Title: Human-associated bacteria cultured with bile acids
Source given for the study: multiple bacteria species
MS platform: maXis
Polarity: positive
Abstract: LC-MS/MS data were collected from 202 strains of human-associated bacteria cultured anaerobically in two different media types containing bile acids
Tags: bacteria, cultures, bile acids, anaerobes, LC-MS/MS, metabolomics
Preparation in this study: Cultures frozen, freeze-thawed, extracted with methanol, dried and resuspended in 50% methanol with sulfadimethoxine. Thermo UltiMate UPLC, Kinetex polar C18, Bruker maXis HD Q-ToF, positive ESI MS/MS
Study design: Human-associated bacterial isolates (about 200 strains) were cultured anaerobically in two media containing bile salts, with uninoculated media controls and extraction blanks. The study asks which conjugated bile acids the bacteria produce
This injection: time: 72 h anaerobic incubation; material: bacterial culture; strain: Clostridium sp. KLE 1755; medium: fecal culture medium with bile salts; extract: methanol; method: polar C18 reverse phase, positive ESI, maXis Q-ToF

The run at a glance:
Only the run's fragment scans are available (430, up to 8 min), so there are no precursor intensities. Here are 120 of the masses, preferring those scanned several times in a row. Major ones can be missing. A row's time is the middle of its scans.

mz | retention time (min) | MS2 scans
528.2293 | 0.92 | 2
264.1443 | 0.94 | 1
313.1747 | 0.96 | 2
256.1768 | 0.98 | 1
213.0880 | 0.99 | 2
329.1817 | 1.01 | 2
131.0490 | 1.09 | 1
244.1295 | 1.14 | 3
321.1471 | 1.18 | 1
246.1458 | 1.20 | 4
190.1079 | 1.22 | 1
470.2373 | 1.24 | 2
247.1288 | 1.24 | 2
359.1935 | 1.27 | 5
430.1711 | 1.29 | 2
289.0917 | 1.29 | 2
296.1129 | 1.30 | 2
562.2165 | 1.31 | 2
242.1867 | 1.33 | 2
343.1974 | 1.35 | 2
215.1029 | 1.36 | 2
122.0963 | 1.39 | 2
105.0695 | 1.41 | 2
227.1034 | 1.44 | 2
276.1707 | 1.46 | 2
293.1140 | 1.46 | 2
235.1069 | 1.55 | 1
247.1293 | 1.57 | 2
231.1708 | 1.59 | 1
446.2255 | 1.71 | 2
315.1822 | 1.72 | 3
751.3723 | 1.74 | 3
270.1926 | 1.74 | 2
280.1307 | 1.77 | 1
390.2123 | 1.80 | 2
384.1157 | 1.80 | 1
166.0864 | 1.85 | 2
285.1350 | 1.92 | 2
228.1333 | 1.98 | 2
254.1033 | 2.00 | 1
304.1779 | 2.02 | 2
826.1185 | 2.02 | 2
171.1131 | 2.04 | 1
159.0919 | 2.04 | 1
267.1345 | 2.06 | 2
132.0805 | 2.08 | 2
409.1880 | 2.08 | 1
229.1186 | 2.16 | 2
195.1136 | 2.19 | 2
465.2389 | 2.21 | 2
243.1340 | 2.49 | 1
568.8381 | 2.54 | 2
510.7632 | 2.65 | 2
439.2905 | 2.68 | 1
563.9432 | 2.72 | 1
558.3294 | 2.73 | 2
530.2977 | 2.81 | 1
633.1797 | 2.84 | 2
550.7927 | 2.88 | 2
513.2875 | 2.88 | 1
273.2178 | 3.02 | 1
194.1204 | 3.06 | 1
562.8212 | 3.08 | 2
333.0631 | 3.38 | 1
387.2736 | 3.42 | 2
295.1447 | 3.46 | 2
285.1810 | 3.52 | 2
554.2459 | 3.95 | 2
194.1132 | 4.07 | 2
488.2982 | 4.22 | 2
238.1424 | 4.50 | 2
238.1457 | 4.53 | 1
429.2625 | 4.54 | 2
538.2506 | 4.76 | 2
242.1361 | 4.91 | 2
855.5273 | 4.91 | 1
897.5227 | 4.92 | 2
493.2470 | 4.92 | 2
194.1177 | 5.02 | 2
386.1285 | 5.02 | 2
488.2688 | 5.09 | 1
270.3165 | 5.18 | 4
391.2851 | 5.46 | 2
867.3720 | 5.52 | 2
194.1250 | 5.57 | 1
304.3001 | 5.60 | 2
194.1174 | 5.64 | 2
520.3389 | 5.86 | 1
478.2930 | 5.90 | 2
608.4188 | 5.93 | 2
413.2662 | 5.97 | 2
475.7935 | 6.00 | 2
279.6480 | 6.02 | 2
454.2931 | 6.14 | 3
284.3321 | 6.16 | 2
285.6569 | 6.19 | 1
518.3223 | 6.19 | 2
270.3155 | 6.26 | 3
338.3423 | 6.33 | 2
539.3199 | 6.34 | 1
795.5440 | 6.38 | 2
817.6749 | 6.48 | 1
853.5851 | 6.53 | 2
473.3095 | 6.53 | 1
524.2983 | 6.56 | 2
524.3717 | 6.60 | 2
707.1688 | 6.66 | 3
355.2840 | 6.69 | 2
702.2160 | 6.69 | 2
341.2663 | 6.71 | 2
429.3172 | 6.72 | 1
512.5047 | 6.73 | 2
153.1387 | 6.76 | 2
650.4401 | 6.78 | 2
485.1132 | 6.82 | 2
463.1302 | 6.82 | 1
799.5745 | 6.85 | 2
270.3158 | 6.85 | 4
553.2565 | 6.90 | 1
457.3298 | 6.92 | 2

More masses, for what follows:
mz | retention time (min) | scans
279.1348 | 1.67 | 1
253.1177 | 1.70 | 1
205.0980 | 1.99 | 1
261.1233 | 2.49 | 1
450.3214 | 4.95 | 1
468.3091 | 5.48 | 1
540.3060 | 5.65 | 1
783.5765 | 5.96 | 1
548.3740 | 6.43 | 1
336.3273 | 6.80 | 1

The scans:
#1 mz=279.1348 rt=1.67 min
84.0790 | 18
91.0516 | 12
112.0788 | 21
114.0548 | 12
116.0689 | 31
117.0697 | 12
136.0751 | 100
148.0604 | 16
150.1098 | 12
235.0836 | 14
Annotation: Assigned ions: 148.0604 C5H10NO4+, 136.0751 C8H10NO+, 114.0548 C5H8NO2+. Tentatively tyrosyl-proline, NC(Cc1ccc(O)cc1)C(=O)N1CCCC1C(=O)O or a related isomer (C14H18N2O4, [M+H]+). Likely class: Carboxylic acids and derivatives.
Chance of each structure for C14H18N2O4 [M+H]+:
- 0.14 tyrosyl-proline, NC(Cc1ccc(O)cc1)C(=O)N1CCCC1C(=O)O
- 0.86 something else

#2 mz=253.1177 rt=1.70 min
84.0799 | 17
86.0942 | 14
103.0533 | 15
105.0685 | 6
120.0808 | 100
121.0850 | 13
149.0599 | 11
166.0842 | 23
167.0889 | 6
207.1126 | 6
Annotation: Tentatively Ser-phe, NC(CO)C(=O)NC(Cc1ccccc1)C(=O)O or a related isomer (C12H16N2O4, [M+H]+). This scan alone may not settle the call.
Chance of each structure for C12H16N2O4 [M+H]+:
- 0.13 Ser-phe, NC(CO)C(=O)NC(Cc1ccccc1)C(=O)O
- 0.87 something else

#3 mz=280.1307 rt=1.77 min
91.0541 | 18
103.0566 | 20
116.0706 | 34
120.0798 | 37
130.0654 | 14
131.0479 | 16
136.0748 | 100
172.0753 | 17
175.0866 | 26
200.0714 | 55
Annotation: Assigned product ions: 200.0714 C12H10NO2+, 175.0866 C10H11N2O+, 136.0748 C8H10NO+, 120.0798 C8H10N+, 116.0706 C5H10NO2+, 91.0541 C7H7+. Tentatively asparaginyl-phenylalanine, NC(=O)CC(N)C(=O)NC(Cc1ccccc1)C(=O)O or a related isomer (C13H17N3O4, [M+H]+). Likely class: Carboxylic acids and derivatives.

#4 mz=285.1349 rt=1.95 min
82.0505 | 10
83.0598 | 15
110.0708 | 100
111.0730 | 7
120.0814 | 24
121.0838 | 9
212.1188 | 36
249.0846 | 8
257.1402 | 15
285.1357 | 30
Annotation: Neutral losses: CO to 257.1402. Fragments: 212.1188 C13H14N3+, 110.0708 C5H8N3+. Tentatively CYCLO(-HIS-PHE), O=C1NC(Cc2cnc[nH]2)C(=O)NC1Cc1ccccc1 or a related isomer (C15H16N4O2, [M+H]+). Likely class: Carboxylic acids and derivatives.

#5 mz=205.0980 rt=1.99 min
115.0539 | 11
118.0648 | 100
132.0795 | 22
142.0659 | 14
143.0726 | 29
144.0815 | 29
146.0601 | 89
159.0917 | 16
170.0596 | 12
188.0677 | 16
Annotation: Assigned product ions: 146.0601 C9H8NO+, 118.0648 C8H8N+. Tryptophan, C11H12N2O2, [M+H]+, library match (level 2). SMILES NC(Cc1c[nH]c2ccccc12)C(=O)O. (Indoles and derivatives)

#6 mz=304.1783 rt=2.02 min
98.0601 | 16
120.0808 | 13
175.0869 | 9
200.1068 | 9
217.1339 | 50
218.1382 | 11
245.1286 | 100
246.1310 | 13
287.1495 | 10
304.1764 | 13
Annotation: Assigned ions: 245.1286 C14H17N2O2+, 217.1339 C13H17N2O+, 120.0808 C8H10N+, 98.0601 C5H8NO+. Likely N=C(N)NCCCC1NC(=O)C(Cc2ccccc2)NC1=O or a close isomer (C15H21N5O2, [M+H]+). Likely class: Carboxylic acids and derivatives.

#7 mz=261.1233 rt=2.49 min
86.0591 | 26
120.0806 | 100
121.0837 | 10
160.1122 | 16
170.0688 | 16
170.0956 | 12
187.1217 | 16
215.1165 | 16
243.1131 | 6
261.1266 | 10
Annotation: Diagnostic: 120.0806 phenylalanine immonium. [M+H]+ of C14H16N2O3. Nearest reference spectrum cyclo(-L-Phe-D-6-Hyp), C12(O)CCCN1C(=O)C(Cc1ccccc1)NC2=O; the fit is partial, so an isomer is as likely. Class: Carboxylic acids and derivatives.

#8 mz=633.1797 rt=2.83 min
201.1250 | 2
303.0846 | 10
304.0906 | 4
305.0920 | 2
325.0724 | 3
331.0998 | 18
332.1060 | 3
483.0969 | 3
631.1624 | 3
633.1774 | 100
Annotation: [M+Na]+ of C28H34O15: Hesperidin, COc1ccc(C2CC(=O)c3c(O)cc(OC4OC(COC5OC(C)C(O)C(O)C5O)C(O)C(O)C4O)cc3O2)cc1O, or an isomer much like it.
Chance of each structure for C28H34O15 [M+Na]+:
- 0.29 Hesperidin, COc1ccc(C2CC(=O)c3c(O)cc(OC4OC(COC5OC(C)C(O)C(O)C5O)C(O)C(O)C4O)cc3O2)cc1O
- 0.07 Neohesperidin, COc1ccc(C2CC(=O)c3c(O)cc(OC4OC(CO)C(O)C(O)C4OC4OC(C)C(O)C(O)C4O)cc3O2)cc1O
- 0.05 Clematin, COc1cc(C2CC(=O)c3c(O)cc(OC4OC(COC5OC(C)C(O)C(O)C5O)C(O)C(O)C4O)cc3O2)ccc1O
- 0.59 something else

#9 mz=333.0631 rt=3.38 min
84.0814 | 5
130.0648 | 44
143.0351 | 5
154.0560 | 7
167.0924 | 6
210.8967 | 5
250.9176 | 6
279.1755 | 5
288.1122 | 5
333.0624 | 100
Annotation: Tentatively Sulfadimethoxine, COc1cc(NS(=O)(=O)c2ccc(N)cc2)nc(OC)n1 (C12H14N4O4S, [M+Na]+). Likely class: Benzene and substituted derivatives. Another ion of the same compound would help confirm this.

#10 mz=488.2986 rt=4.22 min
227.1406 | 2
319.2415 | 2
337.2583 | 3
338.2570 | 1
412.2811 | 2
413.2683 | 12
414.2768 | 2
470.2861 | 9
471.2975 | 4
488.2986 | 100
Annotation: Neutral losses: H2O to 470.2861. Assigned ions: 470.2861 C26H41NNaO5+, 413.2683 C26H37O4+, 412.2811 C24H39NNaO3+, 337.2583 C17H37O6+, 319.2415 C24H31+, 227.1406 C14H20NaO+. Likely glycocholic acid, CC(CCC(=O)NCC(=O)O)C1CCC2C3C(O)CC4CC(O)CCC4(C)C3CC(O)C12C or a close isomer (C26H43NO6, [M+Na]+). Likely class: Steroids and steroid derivatives.
Chance of each structure for C26H43NO6 [M+Na]+:
- 0.07 glycocholic acid, CC(CCC(=O)NCC(=O)O)C1CCC2C3C(O)CC4CC(O)CCC4(C)C3CC(O)C12C
- 0.05 CNC(=O)OC1CCC2(C)C(C1)CC(O)C1C2CC(O)C2(C)C(C(C)CCC(=O)O)CCC12
- 0.05 CC(CCC(=O)NCC(=O)O)C1CCC2C3CC(O)C4CC(O)CCC4(C)C3CC(O)C12C
- 0.03 CC(CCC(=O)NCC(=O)O)C1CCC2C3(O)CCC4CC(O)CCC4(C)C3CC(O)C12C
- 0.80 something else

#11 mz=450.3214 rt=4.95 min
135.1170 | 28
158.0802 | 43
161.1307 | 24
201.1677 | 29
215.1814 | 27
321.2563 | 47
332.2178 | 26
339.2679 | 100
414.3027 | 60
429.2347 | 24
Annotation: Fragments: 339.2679 C24H35O+, 321.2563 C24H33+. Tentatively glycodeoxycholic acid, CC(CCC(=O)NCC(=O)O)C1CCC2C3CCC4CC(O)CCC4(C)C3CC(O)C12C (C26H43NO5, [M+H]+).

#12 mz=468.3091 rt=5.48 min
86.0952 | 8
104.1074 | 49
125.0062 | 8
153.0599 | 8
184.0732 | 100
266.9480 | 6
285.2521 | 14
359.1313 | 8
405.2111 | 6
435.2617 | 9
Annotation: Assigned product ions: 184.0732 C5H15NO4P+, 104.1074 C5H14NO+. [M+H]+ of LPC 14:0, C22H46NO7P (rule-based lipid annotation). The spectrum gives chain length, not branching or attachment site.

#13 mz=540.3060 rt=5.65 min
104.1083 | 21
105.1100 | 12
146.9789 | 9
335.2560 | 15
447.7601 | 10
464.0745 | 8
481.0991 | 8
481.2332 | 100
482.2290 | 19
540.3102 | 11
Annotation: Tentatively the lipid LPC 18:3 (C26H48NO7P, [M+Na]+).

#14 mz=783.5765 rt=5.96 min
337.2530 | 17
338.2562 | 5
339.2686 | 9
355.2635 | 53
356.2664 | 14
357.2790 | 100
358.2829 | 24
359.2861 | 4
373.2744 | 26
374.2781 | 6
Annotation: Assigned ions: 357.2790 C24H37O2+, 355.2635 C24H35O2+. Tentatively CC(CCC(=O)O)C1CCC2C3C(O)CC4CC(OC(=O)CCC(C)C5CCC6C7C(O)CC8CC(O)CCC8(C)C7CC(O)C56C)CCC4(C)C3CCC12C or a related isomer (C48H78O8, [M+H]+).
Chance of each structure for C48H78O8 [M+H]+:
- 0.38 CC(CCC(=O)O)C1CCC2C3C(O)CC4CC(OC(=O)CCC(C)C5CCC6C7C(O)CC8CC(O)CCC8(C)C7CC(O)C56C)CCC4(C)C3CCC12C
- 0.10 CC(CCC(=O)OC1CCC2(C)C(C1)CC(O)C1C2CC(O)C2(C)C(C(C)CCC(=O)O)CCC12)C1CCC2C3CCC4CC(O)CCC4(C)C3CC(O)C12C
- 0.07 CC(CCC(=O)OC1CCC2(C)C(C1)CC(O)C1C2CC(O)C2(C)C(C(C)CCC(=O)O)CCC12)C1CCC2C3C(O)CC4CC(O)CCC4(C)C3CCC12C
- 0.45 something else

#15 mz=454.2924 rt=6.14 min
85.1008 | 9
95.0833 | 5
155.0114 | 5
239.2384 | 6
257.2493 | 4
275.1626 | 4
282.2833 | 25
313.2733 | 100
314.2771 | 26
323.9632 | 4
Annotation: Assigned ions: 313.2733 C19H37O3+, 85.1008 C6H13+. Lipid: LPE 16:0 (C21H44NO7P, [M+H]+). Branching and the place of the chain on the backbone are not determined.

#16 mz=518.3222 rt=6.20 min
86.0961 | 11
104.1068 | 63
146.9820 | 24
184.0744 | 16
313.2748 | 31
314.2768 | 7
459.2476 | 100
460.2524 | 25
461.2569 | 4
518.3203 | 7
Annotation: Fragments: 459.2476 C21H41NaO7P+, 146.9820 C2H5NaO4P+, 104.1068 C5H14NO+, 86.0961 C5H12N+. Tentative: LPC 16:0 (C24H50NO7P, [M+Na]+). The spectrum gives chain length, not branching or attachment site. Class: lysophosphatidylcholine.

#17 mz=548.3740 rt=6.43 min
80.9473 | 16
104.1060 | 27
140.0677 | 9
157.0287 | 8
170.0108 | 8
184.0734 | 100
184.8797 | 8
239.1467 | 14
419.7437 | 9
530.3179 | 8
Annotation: Assigned ions: 184.0734 C5H15NO4P+, 104.1060 C5H14NO+. LPC 20:2, C28H54NO7P, [M+H]+; lysophosphatidylcholine by its class-specific fragments. Double-bond position and branching are not determined.

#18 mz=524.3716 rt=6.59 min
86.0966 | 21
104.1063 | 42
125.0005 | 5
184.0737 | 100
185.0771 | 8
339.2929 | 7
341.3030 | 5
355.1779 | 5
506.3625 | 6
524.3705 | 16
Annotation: Fragment formulas: 184.0737 C5H15NO4P+, 125.0005 C2H6O4P+, 104.1063 C5H14NO+, 86.0966 C5H12N+. [M+H]+ of LPC 18:0, C26H54NO7P (rule-based lipid annotation). The spectrum gives chain length, not branching or attachment site.

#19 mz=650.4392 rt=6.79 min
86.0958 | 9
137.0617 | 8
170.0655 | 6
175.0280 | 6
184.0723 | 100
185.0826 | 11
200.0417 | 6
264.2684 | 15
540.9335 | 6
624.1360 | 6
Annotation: Peaks explained: 264.2684 C18H34N+, 184.0723 C5H15NO4P+, 86.0958 C5H12N+. Likely the lipid PC 25:1;O (C33H64NO9P, [M+H]+).

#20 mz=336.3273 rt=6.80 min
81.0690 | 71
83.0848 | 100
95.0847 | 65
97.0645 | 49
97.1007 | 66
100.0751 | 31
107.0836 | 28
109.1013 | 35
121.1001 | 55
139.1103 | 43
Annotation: Fragment formulas: 121.1001 C9H13+, 97.1007 C7H13+, 97.0645 C6H9O+, 95.0847 C7H11+, 83.0848 C6H11+, 81.0690 C6H9+. Tentatively the lipid FA 22:2 amide (C22H41NO, [M+H]+).

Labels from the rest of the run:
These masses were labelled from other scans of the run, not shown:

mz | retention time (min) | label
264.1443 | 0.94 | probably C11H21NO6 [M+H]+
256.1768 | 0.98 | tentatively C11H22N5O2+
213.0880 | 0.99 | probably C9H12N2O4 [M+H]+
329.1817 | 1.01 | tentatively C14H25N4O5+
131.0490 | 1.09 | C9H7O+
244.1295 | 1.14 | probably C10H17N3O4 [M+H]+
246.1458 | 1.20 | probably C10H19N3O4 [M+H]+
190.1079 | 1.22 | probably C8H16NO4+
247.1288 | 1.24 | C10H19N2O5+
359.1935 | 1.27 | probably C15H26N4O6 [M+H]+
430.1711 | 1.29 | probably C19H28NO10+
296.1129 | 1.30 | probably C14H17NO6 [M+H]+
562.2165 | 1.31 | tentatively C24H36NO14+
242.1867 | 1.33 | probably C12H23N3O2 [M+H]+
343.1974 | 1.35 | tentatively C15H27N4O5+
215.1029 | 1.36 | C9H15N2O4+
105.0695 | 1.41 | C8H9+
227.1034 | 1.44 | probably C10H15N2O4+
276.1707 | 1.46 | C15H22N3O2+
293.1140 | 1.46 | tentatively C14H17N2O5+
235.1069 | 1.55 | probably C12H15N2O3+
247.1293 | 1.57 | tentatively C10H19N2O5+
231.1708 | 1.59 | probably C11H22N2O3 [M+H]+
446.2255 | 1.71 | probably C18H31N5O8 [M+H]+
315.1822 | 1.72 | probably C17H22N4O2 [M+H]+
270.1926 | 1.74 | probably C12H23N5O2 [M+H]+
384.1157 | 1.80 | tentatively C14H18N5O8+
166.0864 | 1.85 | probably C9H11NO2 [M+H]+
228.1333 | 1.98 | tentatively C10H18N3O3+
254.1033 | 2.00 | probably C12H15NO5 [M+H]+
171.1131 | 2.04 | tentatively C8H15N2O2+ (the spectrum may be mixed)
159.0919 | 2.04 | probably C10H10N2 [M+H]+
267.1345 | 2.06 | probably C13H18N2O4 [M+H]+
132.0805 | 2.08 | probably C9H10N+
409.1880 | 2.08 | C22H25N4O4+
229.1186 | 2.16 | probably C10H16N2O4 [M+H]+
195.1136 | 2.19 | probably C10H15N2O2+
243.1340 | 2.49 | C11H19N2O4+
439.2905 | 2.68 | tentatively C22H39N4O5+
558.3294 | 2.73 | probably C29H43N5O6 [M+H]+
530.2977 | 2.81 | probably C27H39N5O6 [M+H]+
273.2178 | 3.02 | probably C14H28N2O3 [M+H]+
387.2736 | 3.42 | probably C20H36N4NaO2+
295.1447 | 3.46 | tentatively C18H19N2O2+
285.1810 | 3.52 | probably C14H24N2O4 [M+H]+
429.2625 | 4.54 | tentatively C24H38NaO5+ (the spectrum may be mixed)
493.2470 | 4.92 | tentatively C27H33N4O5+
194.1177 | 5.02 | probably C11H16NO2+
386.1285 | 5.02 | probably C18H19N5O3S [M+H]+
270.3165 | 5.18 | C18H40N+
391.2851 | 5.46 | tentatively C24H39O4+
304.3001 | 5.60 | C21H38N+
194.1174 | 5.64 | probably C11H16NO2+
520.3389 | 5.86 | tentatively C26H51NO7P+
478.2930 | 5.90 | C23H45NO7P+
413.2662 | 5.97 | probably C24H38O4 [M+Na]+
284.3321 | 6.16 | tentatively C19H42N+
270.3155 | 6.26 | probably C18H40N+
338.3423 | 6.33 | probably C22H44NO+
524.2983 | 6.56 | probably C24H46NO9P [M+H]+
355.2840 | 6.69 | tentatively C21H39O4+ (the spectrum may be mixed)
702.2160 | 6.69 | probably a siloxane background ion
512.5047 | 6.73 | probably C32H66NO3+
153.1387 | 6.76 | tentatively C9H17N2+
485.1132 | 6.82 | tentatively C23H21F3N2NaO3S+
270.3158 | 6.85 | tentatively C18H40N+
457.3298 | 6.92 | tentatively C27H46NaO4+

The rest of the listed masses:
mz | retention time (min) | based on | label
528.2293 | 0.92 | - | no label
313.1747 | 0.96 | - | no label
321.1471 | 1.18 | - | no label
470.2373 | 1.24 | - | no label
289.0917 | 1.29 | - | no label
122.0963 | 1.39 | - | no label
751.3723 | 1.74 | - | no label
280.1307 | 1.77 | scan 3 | tentatively asparaginyl-phenylalanine or an isomer, C13H17N3O4 [M+H]+
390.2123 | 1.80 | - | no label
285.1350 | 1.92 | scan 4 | tentatively CYCLO(-HIS-PHE) or an isomer, C15H16N4O2 [M+H]+
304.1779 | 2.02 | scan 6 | likely N=C(N)NCCCC1NC(=O)C(Cc2ccccc2)NC1=O or an isomer, C15H21N5O2 [M+H]+
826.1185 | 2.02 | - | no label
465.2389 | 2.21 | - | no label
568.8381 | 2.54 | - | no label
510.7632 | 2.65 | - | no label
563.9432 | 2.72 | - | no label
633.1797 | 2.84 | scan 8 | Hesperidin or an isomer, C28H34O15 [M+Na]+
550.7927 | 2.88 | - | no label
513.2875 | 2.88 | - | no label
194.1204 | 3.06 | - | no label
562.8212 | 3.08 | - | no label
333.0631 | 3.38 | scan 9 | tentatively Sulfadimethoxine, C12H14N4O4S [M+Na]+, often an added standard
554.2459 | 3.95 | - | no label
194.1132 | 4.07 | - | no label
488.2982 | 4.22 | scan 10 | likely glycocholic acid or an isomer, C26H43NO6 [M+Na]+
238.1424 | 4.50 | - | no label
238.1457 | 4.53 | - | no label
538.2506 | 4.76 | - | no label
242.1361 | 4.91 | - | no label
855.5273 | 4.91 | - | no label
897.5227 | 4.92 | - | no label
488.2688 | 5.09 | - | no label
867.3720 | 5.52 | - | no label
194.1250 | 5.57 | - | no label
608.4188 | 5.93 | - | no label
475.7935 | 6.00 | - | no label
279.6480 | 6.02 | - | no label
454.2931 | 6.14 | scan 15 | LPE 16:0, C21H44NO7P [M+H]+
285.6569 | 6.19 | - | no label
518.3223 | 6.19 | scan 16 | tentatively LPC 16:0 or an isomer, C24H50NO7P [M+Na]+
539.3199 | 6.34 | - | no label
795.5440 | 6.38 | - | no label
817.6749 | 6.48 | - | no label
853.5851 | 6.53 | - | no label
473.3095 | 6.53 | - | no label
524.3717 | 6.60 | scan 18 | LPC 18:0, C26H54NO7P [M+H]+
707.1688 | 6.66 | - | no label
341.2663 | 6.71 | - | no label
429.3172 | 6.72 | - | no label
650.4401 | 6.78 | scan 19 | likely PC 25:1;O, C33H64NO9P [M+H]+
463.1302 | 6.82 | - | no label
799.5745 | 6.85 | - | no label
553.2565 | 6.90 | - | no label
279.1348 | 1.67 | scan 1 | tentatively tyrosyl-proline or an isomer, C14H18N2O4 [M+H]+
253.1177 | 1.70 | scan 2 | tentatively Ser-phe or an isomer, C12H16N2O4 [M+H]+
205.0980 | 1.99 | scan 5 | putatively Tryptophan, C11H12N2O2 [M+H]+
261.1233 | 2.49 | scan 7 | tentatively cyclo(-L-Phe-D-6-Hyp) or an isomer, C14H16N2O3 [M+H]+
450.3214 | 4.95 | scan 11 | tentatively glycodeoxycholic acid, C26H43NO5 [M+H]+
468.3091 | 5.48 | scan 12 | LPC 14:0, C22H46NO7P [M+H]+
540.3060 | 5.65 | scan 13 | tentatively LPC 18:3, C26H48NO7P [M+Na]+
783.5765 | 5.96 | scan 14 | tentatively CC(CCC(=O)O)C1CCC2C3C(O)CC4CC(OC(=O)CCC(C)C5CCC6C7C(O)CC8CC(O)CCC8(C)C7CC(O)C56C)CCC4(C)C3CCC12C or an isomer, C48H78O8 [M+H]+
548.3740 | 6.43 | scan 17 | LPC 20:2, C28H54NO7P [M+H]+
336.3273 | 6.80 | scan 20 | tentatively FA 22:2 amide, C22H41NO [M+H]+, usually a lab contaminant

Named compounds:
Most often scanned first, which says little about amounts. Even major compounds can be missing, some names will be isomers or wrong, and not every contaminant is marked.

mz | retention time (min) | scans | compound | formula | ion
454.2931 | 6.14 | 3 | LPE 16:0 | C21H44NO7P | [M+H]+
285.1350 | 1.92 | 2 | tentatively CYCLO(-HIS-PHE) or an isomer | C15H16N4O2 | [M+H]+
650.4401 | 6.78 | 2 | likely PC 25:1;O | C33H64NO9P | [M+H]+
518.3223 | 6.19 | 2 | tentatively LPC 16:0 or an isomer | C24H50NO7P | [M+Na]+
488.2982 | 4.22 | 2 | likely glycocholic acid or an isomer | C26H43NO6 | [M+Na]+
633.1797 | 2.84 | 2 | Hesperidin or an isomer | C28H34O15 | [M+Na]+
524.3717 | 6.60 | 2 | LPC 18:0 | C26H54NO7P | [M+H]+
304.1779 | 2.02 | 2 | likely N=C(N)NCCCC1NC(=O)C(Cc2ccccc2)NC1=O or an isomer | C15H21N5O2 | [M+H]+
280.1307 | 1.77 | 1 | tentatively asparaginyl-phenylalanine or an isomer | C13H17N3O4 | [M+H]+
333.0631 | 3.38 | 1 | tentatively Sulfadimethoxine, often an added standard | C12H14N4O4S | [M+Na]+
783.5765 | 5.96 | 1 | tentatively CC(CCC(=O)O)C1CCC2C3C(O)CC4CC(OC(=O)CCC(C)C5CCC6C7C(O)CC8CC(O)CCC8(C)C7CC(O)C56C)CCC4(C)C3CCC12C or an isomer | C48H78O8 | [M+H]+
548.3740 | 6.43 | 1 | LPC 20:2 | C28H54NO7P | [M+H]+
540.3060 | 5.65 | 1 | tentatively LPC 18:3 | C26H48NO7P | [M+Na]+
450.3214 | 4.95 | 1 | tentatively glycodeoxycholic acid | C26H43NO5 | [M+H]+
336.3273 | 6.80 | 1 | tentatively FA 22:2 amide, usually a lab contaminant | C22H41NO | [M+H]+
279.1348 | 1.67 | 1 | tentatively tyrosyl-proline or an isomer | C14H18N2O4 | [M+H]+
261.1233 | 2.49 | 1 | tentatively cyclo(-L-Phe-D-6-Hyp) or an isomer | C14H16N2O3 | [M+H]+
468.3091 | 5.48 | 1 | LPC 14:0 | C22H46NO7P | [M+H]+
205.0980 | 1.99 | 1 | putatively Tryptophan | C11H12N2O2 | [M+H]+
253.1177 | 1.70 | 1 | tentatively Ser-phe or an isomer | C12H16N2O4 | [M+H]+